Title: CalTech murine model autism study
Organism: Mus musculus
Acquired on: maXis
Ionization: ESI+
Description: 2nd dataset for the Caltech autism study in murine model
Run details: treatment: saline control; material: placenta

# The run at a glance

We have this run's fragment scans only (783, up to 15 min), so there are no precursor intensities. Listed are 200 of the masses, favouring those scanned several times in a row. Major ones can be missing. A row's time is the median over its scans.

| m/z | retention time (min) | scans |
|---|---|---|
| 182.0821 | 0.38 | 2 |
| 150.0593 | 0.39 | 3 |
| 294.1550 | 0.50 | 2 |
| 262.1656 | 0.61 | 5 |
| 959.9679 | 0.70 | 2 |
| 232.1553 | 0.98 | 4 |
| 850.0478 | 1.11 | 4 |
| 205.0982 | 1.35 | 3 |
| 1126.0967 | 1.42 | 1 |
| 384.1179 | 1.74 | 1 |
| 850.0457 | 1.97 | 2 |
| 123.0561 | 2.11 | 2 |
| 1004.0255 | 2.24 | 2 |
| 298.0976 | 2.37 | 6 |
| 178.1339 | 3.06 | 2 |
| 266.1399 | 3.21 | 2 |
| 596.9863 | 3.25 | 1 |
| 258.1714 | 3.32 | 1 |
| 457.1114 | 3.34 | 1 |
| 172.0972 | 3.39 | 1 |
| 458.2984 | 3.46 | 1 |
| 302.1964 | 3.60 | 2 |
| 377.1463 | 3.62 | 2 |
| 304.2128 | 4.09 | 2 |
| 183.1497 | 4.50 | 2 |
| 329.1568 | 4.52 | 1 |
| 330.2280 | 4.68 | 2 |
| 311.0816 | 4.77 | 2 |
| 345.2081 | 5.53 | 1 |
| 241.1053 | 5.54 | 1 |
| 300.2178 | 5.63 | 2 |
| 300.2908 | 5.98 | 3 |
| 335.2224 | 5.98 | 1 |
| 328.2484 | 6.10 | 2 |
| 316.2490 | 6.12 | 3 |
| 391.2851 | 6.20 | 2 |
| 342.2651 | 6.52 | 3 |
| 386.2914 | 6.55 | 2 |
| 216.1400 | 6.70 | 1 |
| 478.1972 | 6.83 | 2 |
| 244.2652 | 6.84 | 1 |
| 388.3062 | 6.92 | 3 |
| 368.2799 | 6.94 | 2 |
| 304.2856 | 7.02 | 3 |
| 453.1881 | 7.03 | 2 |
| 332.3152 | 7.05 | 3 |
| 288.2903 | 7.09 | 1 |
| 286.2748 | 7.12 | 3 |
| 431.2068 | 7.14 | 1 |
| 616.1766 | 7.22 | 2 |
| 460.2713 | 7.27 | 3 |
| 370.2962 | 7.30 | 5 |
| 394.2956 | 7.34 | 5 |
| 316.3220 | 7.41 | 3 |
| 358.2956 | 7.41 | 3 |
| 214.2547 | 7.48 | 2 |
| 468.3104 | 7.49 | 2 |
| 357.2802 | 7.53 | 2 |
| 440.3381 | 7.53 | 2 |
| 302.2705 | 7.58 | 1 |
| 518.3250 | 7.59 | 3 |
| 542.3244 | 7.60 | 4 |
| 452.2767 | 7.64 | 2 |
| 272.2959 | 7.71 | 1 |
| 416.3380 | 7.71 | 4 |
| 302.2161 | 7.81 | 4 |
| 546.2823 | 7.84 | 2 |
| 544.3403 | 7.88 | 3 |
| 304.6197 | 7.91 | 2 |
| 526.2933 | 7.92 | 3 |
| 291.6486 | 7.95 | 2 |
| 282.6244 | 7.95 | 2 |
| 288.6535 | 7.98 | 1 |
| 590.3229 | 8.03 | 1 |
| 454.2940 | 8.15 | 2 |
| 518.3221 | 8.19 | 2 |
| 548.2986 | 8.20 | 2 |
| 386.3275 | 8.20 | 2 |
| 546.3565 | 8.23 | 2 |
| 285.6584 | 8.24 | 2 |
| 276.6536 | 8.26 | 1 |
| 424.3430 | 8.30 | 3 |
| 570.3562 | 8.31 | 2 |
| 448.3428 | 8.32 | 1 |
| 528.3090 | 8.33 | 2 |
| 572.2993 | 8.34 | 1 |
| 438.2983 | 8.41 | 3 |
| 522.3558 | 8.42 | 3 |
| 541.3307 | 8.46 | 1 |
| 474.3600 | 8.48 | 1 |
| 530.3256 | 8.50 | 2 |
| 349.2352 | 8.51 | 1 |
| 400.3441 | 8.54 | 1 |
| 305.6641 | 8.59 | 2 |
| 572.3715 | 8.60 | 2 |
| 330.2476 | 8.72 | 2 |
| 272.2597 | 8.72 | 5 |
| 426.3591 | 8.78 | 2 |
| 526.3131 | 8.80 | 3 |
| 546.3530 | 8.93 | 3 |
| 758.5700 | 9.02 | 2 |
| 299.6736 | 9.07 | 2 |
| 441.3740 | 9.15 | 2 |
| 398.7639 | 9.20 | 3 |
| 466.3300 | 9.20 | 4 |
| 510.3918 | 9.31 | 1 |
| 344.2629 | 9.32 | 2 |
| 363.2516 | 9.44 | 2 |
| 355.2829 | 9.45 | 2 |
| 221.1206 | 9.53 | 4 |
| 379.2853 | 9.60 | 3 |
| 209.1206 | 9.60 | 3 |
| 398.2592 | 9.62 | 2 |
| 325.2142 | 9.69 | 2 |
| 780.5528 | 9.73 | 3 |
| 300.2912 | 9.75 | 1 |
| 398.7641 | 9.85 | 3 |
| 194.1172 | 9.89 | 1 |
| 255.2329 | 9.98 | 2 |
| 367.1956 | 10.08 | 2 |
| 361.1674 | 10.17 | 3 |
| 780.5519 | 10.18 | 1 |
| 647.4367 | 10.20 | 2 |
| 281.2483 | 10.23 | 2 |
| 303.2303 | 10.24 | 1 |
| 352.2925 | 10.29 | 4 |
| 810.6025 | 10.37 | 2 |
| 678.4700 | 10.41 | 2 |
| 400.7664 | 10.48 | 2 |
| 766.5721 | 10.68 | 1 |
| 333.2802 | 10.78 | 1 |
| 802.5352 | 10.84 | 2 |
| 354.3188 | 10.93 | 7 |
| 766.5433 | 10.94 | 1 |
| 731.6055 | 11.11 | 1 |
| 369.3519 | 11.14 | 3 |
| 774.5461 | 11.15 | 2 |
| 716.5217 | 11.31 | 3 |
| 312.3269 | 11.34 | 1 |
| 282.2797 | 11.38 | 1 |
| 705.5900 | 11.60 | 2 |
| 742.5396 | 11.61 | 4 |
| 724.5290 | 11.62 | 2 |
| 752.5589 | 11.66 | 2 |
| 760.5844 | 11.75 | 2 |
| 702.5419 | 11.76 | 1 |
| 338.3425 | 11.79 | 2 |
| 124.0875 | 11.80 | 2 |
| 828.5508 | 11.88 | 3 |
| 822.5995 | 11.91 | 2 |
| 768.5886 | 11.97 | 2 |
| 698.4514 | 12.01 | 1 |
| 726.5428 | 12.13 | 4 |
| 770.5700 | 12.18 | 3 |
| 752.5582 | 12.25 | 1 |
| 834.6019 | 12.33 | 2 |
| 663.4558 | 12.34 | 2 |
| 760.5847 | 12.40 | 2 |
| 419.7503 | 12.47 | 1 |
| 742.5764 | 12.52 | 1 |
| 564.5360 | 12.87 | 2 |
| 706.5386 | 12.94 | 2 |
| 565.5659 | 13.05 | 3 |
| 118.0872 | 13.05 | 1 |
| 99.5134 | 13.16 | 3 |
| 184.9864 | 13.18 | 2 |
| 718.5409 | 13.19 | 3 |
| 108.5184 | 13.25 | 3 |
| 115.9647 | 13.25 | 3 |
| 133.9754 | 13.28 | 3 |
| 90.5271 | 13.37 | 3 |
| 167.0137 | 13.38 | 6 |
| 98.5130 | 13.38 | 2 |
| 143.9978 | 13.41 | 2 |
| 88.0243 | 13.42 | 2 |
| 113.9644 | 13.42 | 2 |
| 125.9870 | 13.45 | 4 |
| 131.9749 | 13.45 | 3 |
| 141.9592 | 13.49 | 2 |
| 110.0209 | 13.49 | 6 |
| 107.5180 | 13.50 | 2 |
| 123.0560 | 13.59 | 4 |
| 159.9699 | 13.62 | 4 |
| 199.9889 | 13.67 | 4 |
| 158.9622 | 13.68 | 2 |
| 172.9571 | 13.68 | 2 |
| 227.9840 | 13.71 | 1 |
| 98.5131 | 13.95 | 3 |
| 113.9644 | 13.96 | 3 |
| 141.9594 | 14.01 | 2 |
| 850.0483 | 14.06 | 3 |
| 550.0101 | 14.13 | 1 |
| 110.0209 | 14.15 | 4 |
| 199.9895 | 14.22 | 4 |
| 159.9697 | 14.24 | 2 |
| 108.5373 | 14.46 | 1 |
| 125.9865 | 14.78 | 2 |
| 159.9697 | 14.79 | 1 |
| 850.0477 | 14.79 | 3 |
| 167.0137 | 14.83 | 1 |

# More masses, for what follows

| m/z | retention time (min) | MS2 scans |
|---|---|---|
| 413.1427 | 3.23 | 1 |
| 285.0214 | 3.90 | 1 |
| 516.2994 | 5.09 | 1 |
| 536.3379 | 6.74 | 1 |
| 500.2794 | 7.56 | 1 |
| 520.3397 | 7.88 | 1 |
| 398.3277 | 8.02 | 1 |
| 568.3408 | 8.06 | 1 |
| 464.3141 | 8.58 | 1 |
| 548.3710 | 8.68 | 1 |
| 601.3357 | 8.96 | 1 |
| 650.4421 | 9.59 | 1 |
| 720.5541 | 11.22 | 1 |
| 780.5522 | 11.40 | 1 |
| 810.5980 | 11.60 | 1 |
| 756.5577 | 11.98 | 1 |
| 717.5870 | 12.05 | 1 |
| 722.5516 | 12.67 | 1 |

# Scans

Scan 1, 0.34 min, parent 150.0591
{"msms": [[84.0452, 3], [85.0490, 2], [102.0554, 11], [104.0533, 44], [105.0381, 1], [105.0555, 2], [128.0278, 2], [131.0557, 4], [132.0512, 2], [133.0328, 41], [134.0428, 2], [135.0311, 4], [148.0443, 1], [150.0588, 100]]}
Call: [M+H]+ of C5H11NO2S, probably Methionine, CSCCC(N)C(=O)O. Class: Carboxylic acids and derivatives.
Chance of each structure for C5H11NO2S [M+H]+:
- Methionine, CSCCC(N)C(=O)O: 90%
- none of these: 10%
Peaks:
- 150.0588 C5H12NO2S+ precursor
- 133.0328 C5H9O2S+ (loss of NH3)
- 104.0533 C4H10NS+ (loss of CH2O2)
- 102.0554 C4H8NO2+ (loss of CH4S)
- 84.0452 C4H6NO+

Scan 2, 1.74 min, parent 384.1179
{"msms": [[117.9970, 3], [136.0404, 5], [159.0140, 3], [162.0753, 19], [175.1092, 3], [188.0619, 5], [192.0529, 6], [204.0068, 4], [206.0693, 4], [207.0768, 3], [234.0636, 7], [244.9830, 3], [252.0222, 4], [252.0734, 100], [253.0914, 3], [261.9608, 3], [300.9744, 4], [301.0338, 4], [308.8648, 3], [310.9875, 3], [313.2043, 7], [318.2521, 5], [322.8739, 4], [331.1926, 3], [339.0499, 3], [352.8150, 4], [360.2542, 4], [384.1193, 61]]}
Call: Level 3: C14H17N5O8 | [M+H]+ | S-N6-succinyladenosine or isomer | O=C(O)CC(Nc1ncnc2c1ncn2C1OC(CO)C(O)C1O)C(=O)O.
Peaks:
- 384.1193 C14H18N5O8+ precursor
- 206.0693 C8H8N5O2+
- 192.0529 C7H6N5O2+

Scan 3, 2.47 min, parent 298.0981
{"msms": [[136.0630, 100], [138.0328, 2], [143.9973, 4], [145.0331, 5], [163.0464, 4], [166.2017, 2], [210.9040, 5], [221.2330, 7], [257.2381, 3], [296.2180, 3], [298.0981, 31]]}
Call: 5'-methylthioadenosine, CSCC1OC(n2cnc3c(N)ncnc32)C(O)C1O or a close isomer (C11H15N5O3S, [M+H]+).
Chance of each structure for C11H15N5O3S [M+H]+:
- 5'-methylthioadenosine, CSCC1OC(n2cnc3c(N)ncnc32)C(O)C1O: 46%
- none of these: 54%
Peaks:
- 298.0981 C11H16N5O3S+ precursor
- 145.0331 C6H9O2S+
- 136.0630 C5H6N5+

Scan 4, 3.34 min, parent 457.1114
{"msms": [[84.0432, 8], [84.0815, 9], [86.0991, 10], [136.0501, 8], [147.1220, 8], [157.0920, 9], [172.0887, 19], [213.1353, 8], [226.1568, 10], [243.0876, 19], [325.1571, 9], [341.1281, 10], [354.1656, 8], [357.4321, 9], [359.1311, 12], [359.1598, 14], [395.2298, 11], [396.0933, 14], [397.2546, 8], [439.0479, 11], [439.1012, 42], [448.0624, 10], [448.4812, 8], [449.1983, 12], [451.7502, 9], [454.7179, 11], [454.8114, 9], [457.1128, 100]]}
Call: [M+H]+ of C17H21N4O9P; best candidate, uncertain: flavin mononucleotide, Cc1cc2nc3c(O)nc(=O)nc-3n(CC(O)C(O)C(O)COP(=O)(O)O)c2cc1C.

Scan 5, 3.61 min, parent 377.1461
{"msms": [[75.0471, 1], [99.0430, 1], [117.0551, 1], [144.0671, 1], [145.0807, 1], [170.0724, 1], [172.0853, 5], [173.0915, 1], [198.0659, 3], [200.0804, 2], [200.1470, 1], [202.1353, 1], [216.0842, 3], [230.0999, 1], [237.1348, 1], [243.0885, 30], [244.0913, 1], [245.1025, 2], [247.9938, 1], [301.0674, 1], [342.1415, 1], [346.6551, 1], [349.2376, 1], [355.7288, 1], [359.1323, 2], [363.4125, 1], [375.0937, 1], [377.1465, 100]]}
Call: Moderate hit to Riboflavin, Cc1cc2nc3c(=O)[nH]c(=O)nc-3n(CC(O)C(O)C(O)CO)c2cc1C; C17H20N4O6 as [M+H]+. The formula is firmer than the structure.
Peaks:
- 377.1465 C17H21N4O6+ precursor
- 117.0551 C5H9O3+

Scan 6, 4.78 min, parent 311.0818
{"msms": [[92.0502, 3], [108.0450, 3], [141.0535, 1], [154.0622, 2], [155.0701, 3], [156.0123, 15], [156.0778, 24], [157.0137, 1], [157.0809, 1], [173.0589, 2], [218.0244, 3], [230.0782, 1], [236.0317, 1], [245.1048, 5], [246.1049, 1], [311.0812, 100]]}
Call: [M+H]+ of Sulfadimethoxine (C12H14N4O4S); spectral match. COc1cc(NS(=O)(=O)c2ccc(N)cc2)nc(OC)n1 Alternative with the same formula: Sulfadoxine (COc1ncnc(NS(=O)(=O)c2ccc(N)cc2)c1OC).
Peaks:
- 311.0812 C12H15N4O4S+ precursor
- 245.1048 C12H13N4O2+ (loss of H2O2S)
- 218.0244 C6H8N3O4S+ (loss of C6H7N)
- 156.0778 C6H10N3O2+
- 156.0123 C6H6NO2S+
- 155.0701 C6H9N3O2+•
- 154.0622 C6H8N3O2+
- 108.0450 C6H6NO+
- 92.0502 C6H6N+

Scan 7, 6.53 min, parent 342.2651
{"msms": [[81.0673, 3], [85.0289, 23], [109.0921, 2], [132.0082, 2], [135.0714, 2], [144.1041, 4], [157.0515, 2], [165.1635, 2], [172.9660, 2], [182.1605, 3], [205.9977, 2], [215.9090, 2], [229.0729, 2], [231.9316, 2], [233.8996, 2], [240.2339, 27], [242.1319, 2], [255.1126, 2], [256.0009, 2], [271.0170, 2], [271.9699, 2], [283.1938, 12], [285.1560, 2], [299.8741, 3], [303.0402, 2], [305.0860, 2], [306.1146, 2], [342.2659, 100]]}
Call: CAR 12:1, C19H35NO4, [M+H]+; acylcarnitine by its class-specific fragments.
Peaks:
- 342.2659 C19H36NO4+ precursor
- 283.1938 C16H27O4+ (loss of C3H9N)
- 240.2339 C15H30NO+
- 157.0515 C7H9O4+
- 85.0289 C4H5O2+

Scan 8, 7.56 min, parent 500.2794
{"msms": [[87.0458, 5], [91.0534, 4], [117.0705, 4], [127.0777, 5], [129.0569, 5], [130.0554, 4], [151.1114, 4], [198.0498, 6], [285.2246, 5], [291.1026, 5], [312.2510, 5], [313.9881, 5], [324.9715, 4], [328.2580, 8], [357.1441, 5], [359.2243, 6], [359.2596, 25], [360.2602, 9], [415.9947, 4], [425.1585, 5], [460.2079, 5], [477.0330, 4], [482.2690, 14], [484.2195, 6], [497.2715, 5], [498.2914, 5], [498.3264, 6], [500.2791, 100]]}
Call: [M+H]+ of LPE 20:5, C25H42NO7P (rule-based lipid annotation).
Peaks:
- 500.2791 C25H43NO7P+ precursor
- 482.2690 C25H41NO6P+ (loss of H2O)
- 359.2596 C23H35O3+
- 359.2243 C22H31O4+
- 291.1026 C12H20O6P+
- 285.2246 C20H29O+
- 117.0705 C9H9+

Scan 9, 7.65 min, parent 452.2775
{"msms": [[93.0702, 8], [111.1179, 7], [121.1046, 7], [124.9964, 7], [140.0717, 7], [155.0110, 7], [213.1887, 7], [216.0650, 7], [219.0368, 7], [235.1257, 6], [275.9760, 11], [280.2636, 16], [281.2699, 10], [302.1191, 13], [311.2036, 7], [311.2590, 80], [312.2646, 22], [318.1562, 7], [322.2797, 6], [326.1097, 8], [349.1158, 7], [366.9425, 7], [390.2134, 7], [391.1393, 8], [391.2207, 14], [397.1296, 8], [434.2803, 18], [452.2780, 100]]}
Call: LPE 16:1, C21H42NO7P, [M+H]+; lysophosphatidylethanolamine by its class-specific fragments.
Peaks:
- 452.2780 C21H43NO7P+ precursor
- 311.2590 C19H35O3+
- 280.2636 C18H34NO+
- 216.0650 C5H15NO6P+
- 155.0110 C3H8O5P+
- 140.0717 C7H10NO2+
- 111.1179 C8H15+
- 93.0702 C7H9+

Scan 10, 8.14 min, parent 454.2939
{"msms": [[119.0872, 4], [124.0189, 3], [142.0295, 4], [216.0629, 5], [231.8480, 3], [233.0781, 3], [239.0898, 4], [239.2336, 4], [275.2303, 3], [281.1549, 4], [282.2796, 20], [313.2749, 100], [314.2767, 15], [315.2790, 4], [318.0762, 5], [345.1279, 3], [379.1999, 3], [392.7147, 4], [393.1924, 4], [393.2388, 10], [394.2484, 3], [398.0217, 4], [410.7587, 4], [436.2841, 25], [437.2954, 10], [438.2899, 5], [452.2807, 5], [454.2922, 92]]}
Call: Fragments are those of a lysophosphatidylethanolamine. Mass fits LPE 16:0, C21H44NO7P, as [M+H]+.
Peaks:
- 454.2922 C21H45NO7P+ precursor
- 436.2841 C21H43NO6P+ (loss of H2O)
- 313.2749 C19H37O3+
- 282.2796 C18H36NO+

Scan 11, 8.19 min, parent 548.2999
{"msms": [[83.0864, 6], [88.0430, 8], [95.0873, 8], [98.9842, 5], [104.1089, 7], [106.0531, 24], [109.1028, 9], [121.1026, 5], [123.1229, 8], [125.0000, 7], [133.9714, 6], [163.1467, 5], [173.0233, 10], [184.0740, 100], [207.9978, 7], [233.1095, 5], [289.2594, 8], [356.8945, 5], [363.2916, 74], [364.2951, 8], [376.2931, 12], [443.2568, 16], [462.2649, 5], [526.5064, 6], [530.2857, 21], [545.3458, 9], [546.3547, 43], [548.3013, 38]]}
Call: Tentatively the lipid LPS 20:3 (C26H46NO9P, [M+H]+). A better scan would help confirm this.
Peaks:
- 548.3013 C26H47NO9P+ precursor
- 462.2649 C22H41NO7P+ (loss of C4H6O2)
- 443.2568 C23H40O6P+
- 363.2916 C23H39O3+
- 184.0740 C5H15NO4P+
- 125.0000 C2H6O4P+
- 121.1026 C9H13+
- 109.1028 C8H13+
- 98.9842 H4O4P+
- 83.0864 C6H11+

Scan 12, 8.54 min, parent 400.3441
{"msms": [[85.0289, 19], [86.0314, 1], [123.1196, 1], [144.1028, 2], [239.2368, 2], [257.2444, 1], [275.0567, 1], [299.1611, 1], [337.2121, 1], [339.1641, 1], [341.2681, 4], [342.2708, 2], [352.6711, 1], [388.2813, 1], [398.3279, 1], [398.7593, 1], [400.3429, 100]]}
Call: acylcarnitine; CAR 16:0; C23H45NO4; [M+H]+.
Peaks:
- 400.3429 C23H46NO4+ precursor
- 239.2368 C16H31O+
- 144.1028 C7H14NO2+
- 85.0289 C4H5O2+

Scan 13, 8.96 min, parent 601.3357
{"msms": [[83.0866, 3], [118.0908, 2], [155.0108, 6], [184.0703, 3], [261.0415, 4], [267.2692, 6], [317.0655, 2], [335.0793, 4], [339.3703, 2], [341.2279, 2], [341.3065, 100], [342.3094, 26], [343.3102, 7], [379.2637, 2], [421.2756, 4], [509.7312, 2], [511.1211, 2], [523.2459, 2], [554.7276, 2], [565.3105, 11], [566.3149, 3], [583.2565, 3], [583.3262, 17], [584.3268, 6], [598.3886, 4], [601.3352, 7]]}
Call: Likely the lipid LPI 18:0 (C27H53O12P, [M+H]+). A better scan would help confirm this.
Peaks:
- 601.3352 C27H54O12P+ precursor
- 583.3262 C27H52O11P+ (loss of H2O)
- 421.2756 C21H42O6P+
- 341.3065 C21H41O3+
- 267.2692 C18H35O+
- 261.0415 C13H9O6+
- 155.0108 C3H8O5P+

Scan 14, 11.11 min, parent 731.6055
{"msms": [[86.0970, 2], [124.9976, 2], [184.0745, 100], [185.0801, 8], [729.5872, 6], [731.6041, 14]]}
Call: Lipid: SM 36:1;O2 (C41H83N2O6P, [M+H]+).
Peaks:
- 731.6041 C41H84N2O6P+ precursor
- 184.0745 C5H15NO4P+

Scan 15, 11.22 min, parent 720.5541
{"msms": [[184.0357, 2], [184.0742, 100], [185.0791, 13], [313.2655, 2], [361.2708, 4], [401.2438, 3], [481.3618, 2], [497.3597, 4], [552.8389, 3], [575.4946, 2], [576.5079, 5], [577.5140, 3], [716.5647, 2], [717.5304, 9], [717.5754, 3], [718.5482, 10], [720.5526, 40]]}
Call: Lipid: PC 31:0 (C39H78NO8P, [M+H]+).
Peaks:
- 720.5526 C39H79NO8P+ precursor
- 184.0742 C5H15NO4P+

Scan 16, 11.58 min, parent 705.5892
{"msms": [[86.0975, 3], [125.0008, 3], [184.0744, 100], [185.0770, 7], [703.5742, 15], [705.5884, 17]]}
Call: [M+H]+ of SM 34:0;O2, C39H81N2O6P (rule-based lipid annotation). Only the total of carbons and double bonds is known.
Peaks:
- 705.5884 C39H82N2O6P+ precursor
- 184.0744 C5H15NO4P+

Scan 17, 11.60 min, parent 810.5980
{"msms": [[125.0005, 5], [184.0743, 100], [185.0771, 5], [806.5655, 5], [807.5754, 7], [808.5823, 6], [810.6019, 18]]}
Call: Lipid: PC 38:4 (C46H84NO8P, [M+H]+).
Peaks:
- 810.6019 C46H85NO8P+ precursor
- 184.0743 C5H15NO4P+
- 125.0005 C2H6O4P+

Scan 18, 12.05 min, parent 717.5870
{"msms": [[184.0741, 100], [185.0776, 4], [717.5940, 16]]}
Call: Lipid SM 35:1;O2 (C40H81N2O6P, [M+H]+); chains and positions are not fixed.
Peaks:
- 717.5940 C40H82N2O6P+ precursor
- 184.0741 C5H15NO4P+

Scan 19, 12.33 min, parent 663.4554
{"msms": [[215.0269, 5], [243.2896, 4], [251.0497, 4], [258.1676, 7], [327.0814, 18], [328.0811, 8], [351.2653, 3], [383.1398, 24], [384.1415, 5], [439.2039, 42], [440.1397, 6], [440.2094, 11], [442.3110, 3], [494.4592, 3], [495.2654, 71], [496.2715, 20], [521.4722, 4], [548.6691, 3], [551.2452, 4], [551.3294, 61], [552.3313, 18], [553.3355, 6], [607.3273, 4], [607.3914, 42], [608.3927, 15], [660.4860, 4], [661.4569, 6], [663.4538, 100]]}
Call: Level 2: Tris(2,4-di-tert-butylphenyl)phosphate | C42H63O4P | [M+H]+ | CC(C)(C)c1ccc(OP(=O)(Oc2ccc(C(C)(C)C)cc2C(C)(C)C)Oc2ccc(C(C)(C)C)cc2C(C)(C)C)c(C(C)(C)C)c1.
Peaks:
- 663.4538 C42H64O4P+ precursor
- 607.3914 C38H56O4P+ (loss of C4H8)
- 551.3294 C34H48O4P+
- 439.2039 C26H32O4P+

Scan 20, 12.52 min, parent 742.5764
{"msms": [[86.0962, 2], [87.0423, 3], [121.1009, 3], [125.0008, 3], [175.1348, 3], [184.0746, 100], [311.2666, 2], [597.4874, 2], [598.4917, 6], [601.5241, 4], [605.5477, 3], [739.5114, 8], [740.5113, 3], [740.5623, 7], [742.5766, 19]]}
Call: Level 3: PC O-34:3 | C42H80NO7P | [M+H]+. Only the total of carbons and double bonds is known.
Peaks:
- 742.5766 C42H81NO7P+ precursor
- 184.0746 C5H15NO4P+

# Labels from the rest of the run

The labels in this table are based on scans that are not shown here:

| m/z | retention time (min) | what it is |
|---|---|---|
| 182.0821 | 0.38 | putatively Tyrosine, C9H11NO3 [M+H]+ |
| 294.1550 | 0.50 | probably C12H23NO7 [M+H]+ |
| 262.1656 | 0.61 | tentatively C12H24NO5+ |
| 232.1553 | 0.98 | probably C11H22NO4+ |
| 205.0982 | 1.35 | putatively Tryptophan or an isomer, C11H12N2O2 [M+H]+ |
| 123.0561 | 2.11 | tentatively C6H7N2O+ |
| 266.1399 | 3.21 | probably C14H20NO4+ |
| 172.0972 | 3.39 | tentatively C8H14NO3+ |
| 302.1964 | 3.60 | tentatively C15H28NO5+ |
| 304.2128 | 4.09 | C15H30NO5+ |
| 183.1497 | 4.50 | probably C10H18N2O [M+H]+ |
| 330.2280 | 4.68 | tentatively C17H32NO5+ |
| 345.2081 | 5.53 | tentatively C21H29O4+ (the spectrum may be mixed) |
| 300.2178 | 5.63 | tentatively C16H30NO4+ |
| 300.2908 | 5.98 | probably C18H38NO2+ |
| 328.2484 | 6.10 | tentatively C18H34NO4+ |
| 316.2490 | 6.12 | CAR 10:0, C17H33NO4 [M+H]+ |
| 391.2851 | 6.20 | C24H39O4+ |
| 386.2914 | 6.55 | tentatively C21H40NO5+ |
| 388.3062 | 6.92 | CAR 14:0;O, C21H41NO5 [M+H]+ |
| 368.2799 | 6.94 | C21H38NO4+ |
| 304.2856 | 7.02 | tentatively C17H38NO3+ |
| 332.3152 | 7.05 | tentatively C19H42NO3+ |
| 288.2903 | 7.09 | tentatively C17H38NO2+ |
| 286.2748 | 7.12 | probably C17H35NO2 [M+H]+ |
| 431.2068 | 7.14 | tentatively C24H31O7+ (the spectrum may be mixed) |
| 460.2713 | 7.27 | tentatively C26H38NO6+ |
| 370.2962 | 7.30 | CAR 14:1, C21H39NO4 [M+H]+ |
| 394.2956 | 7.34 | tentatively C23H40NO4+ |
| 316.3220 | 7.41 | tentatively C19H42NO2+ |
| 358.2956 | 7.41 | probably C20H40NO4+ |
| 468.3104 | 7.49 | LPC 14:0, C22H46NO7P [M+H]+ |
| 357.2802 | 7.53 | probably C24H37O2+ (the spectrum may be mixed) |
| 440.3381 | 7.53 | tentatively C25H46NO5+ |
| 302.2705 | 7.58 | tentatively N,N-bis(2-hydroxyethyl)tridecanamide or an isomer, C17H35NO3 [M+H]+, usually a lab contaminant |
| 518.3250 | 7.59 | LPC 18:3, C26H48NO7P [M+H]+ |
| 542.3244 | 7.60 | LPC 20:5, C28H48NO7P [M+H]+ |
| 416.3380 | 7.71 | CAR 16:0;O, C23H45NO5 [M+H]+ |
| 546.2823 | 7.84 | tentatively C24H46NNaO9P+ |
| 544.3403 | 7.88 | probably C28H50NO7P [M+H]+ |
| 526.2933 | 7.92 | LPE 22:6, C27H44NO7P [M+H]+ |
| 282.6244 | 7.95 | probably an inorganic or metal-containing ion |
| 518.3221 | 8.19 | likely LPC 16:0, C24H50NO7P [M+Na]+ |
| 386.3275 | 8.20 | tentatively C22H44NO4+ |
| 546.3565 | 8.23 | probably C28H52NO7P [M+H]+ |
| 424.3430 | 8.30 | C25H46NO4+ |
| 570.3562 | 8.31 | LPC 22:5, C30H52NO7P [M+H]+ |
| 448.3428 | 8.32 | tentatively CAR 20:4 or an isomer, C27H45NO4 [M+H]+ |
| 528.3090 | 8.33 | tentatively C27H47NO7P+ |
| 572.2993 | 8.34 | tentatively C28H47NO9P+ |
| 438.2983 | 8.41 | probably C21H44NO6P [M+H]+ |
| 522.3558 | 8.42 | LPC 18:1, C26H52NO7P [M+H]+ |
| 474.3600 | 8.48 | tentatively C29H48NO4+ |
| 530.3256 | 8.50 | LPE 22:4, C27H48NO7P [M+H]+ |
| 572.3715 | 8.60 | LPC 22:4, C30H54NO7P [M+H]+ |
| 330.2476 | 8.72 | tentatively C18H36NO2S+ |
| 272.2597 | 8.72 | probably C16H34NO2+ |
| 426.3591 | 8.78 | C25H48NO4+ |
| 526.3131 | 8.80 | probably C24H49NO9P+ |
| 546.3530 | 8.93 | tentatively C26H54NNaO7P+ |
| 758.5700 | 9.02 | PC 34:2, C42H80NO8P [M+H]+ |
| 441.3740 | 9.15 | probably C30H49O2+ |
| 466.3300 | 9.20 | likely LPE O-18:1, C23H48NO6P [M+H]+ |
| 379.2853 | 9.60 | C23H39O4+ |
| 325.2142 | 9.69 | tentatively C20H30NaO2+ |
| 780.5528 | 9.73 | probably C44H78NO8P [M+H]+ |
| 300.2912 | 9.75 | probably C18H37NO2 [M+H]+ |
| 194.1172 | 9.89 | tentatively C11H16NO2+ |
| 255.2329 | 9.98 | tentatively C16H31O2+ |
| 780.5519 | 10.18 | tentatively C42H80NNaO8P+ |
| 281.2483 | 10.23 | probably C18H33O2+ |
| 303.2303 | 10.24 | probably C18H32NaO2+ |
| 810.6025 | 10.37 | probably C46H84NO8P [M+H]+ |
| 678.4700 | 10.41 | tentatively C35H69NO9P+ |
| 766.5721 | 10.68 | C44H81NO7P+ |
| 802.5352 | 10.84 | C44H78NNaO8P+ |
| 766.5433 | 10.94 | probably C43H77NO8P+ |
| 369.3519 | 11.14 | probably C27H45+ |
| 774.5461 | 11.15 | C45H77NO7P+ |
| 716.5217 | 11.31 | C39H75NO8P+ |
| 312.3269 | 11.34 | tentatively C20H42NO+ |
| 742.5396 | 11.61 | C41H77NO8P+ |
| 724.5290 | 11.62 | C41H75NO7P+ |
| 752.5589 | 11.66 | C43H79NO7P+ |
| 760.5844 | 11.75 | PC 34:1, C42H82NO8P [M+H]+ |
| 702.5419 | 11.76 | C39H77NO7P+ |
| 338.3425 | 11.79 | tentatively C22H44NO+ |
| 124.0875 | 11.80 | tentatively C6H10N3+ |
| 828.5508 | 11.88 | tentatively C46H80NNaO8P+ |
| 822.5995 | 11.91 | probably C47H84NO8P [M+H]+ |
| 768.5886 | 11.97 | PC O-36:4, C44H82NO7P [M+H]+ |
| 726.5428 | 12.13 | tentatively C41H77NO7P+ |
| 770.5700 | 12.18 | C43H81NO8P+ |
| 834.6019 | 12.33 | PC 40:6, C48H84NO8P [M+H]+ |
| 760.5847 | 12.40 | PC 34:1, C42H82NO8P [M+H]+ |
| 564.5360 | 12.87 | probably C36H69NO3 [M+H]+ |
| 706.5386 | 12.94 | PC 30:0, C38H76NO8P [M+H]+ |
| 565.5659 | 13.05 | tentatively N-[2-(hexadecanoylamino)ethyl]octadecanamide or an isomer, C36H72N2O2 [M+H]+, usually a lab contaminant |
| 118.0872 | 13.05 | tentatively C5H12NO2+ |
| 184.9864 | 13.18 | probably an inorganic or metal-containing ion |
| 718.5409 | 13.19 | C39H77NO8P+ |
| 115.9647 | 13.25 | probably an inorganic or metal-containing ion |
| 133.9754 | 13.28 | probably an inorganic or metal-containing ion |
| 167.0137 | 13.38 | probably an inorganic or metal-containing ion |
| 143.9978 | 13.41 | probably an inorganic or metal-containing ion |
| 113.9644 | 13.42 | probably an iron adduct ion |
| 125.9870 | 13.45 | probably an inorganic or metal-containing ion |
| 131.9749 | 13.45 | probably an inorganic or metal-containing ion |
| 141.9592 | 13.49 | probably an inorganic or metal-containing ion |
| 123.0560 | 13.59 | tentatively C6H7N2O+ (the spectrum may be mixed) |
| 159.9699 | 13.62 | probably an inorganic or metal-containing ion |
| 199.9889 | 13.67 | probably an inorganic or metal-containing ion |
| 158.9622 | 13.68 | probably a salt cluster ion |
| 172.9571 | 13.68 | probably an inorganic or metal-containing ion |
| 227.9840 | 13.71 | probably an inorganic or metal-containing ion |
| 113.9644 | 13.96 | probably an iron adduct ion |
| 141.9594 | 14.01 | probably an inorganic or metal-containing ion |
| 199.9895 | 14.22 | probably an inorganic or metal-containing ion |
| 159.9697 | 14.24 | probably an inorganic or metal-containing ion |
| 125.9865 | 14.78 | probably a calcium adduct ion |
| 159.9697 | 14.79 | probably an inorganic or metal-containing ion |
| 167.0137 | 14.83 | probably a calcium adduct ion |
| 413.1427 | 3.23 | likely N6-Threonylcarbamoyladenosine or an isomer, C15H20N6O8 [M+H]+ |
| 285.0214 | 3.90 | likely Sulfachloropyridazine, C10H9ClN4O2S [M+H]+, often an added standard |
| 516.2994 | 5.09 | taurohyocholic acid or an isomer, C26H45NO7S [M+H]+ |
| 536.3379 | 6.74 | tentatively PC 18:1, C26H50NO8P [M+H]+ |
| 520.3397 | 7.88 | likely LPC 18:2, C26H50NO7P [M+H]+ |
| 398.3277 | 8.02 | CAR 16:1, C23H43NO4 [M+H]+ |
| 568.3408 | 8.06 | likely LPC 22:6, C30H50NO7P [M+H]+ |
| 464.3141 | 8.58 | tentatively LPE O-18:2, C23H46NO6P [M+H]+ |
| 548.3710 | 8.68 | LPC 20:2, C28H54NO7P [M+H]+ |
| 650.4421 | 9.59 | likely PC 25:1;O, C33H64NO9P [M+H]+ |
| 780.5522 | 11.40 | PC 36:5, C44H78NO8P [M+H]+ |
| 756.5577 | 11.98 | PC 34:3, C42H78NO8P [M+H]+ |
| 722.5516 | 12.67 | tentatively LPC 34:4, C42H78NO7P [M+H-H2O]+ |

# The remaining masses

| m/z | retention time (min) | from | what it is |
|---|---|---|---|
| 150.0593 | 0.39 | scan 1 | likely Methionine, C5H11NO2S [M+H]+ |
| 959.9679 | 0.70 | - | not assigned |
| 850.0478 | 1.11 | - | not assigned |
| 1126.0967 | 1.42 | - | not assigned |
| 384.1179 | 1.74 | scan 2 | tentatively S-N6-succinyladenosine or an isomer, C14H17N5O8 [M+H]+ |
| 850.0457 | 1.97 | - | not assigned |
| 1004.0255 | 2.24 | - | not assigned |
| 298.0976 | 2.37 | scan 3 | 5'-methylthioadenosine or an isomer, C11H15N5O3S [M+H]+ |
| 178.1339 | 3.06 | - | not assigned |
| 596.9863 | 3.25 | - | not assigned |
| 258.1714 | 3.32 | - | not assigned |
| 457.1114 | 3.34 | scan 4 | tentatively flavin mononucleotide, C17H21N4O9P [M+H]+ |
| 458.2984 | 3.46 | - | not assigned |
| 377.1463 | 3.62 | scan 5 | tentatively Riboflavin or an isomer, C17H20N4O6 [M+H]+ |
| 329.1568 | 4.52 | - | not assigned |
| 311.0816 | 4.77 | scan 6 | putatively Sulfadimethoxine or an isomer, C12H14N4O4S [M+H]+, often an added standard |
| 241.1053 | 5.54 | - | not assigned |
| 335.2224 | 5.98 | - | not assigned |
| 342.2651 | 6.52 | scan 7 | CAR 12:1, C19H35NO4 [M+H]+ |
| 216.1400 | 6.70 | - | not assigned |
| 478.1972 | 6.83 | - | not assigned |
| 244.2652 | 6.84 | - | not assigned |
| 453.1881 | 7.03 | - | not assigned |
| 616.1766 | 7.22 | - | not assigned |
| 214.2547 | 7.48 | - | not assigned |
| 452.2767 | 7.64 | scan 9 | LPE 16:1, C21H42NO7P [M+H]+ |
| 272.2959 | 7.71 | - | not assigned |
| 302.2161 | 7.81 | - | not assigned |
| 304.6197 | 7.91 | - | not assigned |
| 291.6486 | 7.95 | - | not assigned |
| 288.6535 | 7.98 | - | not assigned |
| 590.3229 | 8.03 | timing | probably [M+Na]+ of the molecule that gives 568.3408 (likely LPC 22:6) |
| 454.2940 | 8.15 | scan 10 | LPE 16:0, C21H44NO7P [M+H]+ |
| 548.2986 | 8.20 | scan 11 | tentatively LPS 20:3, C26H46NO9P [M+H]+ |
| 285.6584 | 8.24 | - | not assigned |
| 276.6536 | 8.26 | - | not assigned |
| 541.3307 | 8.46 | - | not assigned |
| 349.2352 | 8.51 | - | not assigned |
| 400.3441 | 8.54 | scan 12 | CAR 16:0, C23H45NO4 [M+H]+ |
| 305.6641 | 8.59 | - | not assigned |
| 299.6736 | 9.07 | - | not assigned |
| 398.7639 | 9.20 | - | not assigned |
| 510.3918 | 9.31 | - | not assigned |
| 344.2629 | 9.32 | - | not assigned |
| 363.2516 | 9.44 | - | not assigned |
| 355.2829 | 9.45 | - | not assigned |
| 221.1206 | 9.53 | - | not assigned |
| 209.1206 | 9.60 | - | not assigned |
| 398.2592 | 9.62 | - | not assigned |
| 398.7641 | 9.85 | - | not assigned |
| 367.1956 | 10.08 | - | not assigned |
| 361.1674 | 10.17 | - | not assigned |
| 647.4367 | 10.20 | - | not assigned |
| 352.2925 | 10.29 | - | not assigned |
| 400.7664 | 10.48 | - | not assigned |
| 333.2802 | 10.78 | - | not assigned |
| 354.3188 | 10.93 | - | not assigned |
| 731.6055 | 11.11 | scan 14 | SM 36:1;O2, C41H83N2O6P [M+H]+ |
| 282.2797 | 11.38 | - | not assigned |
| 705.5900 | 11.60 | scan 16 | SM 34:0;O2, C39H81N2O6P [M+H]+ |
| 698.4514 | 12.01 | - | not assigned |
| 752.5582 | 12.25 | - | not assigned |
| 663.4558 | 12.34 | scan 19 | putatively Tris(2,4-di-tert-butylphenyl)phosphate, C42H63O4P [M+H]+, usually a lab contaminant |
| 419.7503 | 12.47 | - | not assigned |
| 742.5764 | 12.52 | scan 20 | PC O-34:3, C42H80NO7P [M+H]+ |
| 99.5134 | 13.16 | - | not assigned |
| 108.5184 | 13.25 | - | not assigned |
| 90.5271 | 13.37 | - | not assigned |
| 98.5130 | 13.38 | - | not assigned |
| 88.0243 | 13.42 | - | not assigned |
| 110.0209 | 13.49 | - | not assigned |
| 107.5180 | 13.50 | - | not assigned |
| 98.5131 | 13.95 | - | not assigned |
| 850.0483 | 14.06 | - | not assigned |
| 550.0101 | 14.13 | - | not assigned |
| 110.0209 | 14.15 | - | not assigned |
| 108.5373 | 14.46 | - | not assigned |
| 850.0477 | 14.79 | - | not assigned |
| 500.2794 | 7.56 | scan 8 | LPE 20:5, C25H42NO7P [M+H]+ |
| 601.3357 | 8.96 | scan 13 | likely LPI 18:0, C27H53O12P [M+H]+ |
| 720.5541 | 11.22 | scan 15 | PC 31:0, C39H78NO8P [M+H]+ |
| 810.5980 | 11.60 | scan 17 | PC 38:4, C46H84NO8P [M+H]+ |
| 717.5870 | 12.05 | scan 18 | SM 35:1;O2, C40H81N2O6P [M+H]+ |

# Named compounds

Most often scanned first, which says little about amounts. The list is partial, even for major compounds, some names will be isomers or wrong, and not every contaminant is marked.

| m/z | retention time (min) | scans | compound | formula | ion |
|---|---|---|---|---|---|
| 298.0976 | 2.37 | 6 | 5'-methylthioadenosine or an isomer | C11H15N5O3S | [M+H]+ |
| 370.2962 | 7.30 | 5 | CAR 14:1 | C21H39NO4 | [M+H]+ |
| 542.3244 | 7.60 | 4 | LPC 20:5 | C28H48NO7P | [M+H]+ |
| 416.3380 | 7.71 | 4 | CAR 16:0;O | C23H45NO5 | [M+H]+ |
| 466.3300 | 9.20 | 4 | likely LPE O-18:1 | C23H48NO6P | [M+H]+ |
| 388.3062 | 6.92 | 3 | CAR 14:0;O | C21H41NO5 | [M+H]+ |
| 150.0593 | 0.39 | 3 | likely Methionine | C5H11NO2S | [M+H]+ |
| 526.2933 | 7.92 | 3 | LPE 22:6 | C27H44NO7P | [M+H]+ |
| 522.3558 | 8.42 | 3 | LPC 18:1 | C26H52NO7P | [M+H]+ |
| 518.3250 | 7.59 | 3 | LPC 18:3 | C26H48NO7P | [M+H]+ |
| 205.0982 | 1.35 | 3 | putatively Tryptophan or an isomer | C11H12N2O2 | [M+H]+ |
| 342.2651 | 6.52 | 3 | CAR 12:1 | C19H35NO4 | [M+H]+ |
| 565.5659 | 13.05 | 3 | tentatively N-[2-(hexadecanoylamino)ethyl]octadecanamide or an isomer, usually a lab contaminant | C36H72N2O2 | [M+H]+ |
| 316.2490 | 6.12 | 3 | CAR 10:0 | C17H33NO4 | [M+H]+ |
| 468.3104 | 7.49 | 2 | LPC 14:0 | C22H46NO7P | [M+H]+ |
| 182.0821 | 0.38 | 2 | putatively Tyrosine | C9H11NO3 | [M+H]+ |
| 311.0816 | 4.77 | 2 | putatively Sulfadimethoxine or an isomer, often an added standard | C12H14N4O4S | [M+H]+ |
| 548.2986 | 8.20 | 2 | tentatively LPS 20:3 | C26H46NO9P | [M+H]+ |
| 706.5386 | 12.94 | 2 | PC 30:0 | C38H76NO8P | [M+H]+ |
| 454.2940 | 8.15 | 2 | LPE 16:0 | C21H44NO7P | [M+H]+ |
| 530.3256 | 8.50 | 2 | LPE 22:4 | C27H48NO7P | [M+H]+ |
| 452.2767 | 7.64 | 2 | LPE 16:1 | C21H42NO7P | [M+H]+ |
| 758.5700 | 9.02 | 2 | PC 34:2 | C42H80NO8P | [M+H]+ |
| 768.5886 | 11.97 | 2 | PC O-36:4 | C44H82NO7P | [M+H]+ |
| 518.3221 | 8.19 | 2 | likely LPC 16:0 | C24H50NO7P | [M+Na]+ |
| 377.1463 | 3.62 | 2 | tentatively Riboflavin or an isomer | C17H20N4O6 | [M+H]+ |
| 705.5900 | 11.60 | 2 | SM 34:0;O2 | C39H81N2O6P | [M+H]+ |
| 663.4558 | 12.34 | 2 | putatively Tris(2,4-di-tert-butylphenyl)phosphate, usually a lab contaminant | C42H63O4P | [M+H]+ |
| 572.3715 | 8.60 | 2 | LPC 22:4 | C30H54NO7P | [M+H]+ |
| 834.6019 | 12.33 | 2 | PC 40:6 | C48H84NO8P | [M+H]+ |
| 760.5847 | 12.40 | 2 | PC 34:1 | C42H82NO8P | [M+H]+ |
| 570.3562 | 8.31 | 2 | LPC 22:5 | C30H52NO7P | [M+H]+ |
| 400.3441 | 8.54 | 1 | CAR 16:0 | C23H45NO4 | [M+H]+ |
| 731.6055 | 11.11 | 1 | SM 36:1;O2 | C41H83N2O6P | [M+H]+ |
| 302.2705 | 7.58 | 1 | tentatively N,N-bis(2-hydroxyethyl)tridecanamide or an isomer, usually a lab contaminant | C17H35NO3 | [M+H]+ |
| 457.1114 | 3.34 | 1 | tentatively flavin mononucleotide | C17H21N4O9P | [M+H]+ |
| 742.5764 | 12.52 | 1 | PC O-34:3 | C42H80NO7P | [M+H]+ |
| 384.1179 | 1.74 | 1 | tentatively S-N6-succinyladenosine or an isomer | C14H17N5O8 | [M+H]+ |
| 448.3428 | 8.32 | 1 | tentatively CAR 20:4 or an isomer | C27H45NO4 | [M+H]+ |
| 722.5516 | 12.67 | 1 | tentatively LPC 34:4 | C42H78NO7P | [M+H-H2O]+ |
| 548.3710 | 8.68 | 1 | LPC 20:2 | C28H54NO7P | [M+H]+ |
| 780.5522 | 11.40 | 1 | PC 36:5 | C44H78NO8P | [M+H]+ |
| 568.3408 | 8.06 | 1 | likely LPC 22:6 | C30H50NO7P | [M+H]+ |
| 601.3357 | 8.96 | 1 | likely LPI 18:0 | C27H53O12P | [M+H]+ |
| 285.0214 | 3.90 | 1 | likely Sulfachloropyridazine, often an added standard | C10H9ClN4O2S | [M+H]+ |
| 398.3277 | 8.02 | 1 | CAR 16:1 | C23H43NO4 | [M+H]+ |
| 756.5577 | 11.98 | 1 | PC 34:3 | C42H78NO8P | [M+H]+ |
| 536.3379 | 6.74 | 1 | tentatively PC 18:1 | C26H50NO8P | [M+H]+ |
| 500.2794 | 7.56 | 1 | LPE 20:5 | C25H42NO7P | [M+H]+ |
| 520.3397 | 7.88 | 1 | likely LPC 18:2 | C26H50NO7P | [M+H]+ |
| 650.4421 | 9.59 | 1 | likely PC 25:1;O | C33H64NO9P | [M+H]+ |
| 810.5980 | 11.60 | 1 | PC 38:4 | C46H84NO8P | [M+H]+ |
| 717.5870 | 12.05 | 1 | SM 35:1;O2 | C40H81N2O6P | [M+H]+ |
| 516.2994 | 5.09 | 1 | taurohyocholic acid or an isomer | C26H45NO7S | [M+H]+ |
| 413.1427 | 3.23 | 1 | likely N6-Threonylcarbamoyladenosine or an isomer | C15H20N6O8 | [M+H]+ |
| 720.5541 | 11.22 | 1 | PC 31:0 | C39H78NO8P | [M+H]+ |
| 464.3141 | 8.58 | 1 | tentatively LPE O-18:2 | C23H46NO6P | [M+H]+ |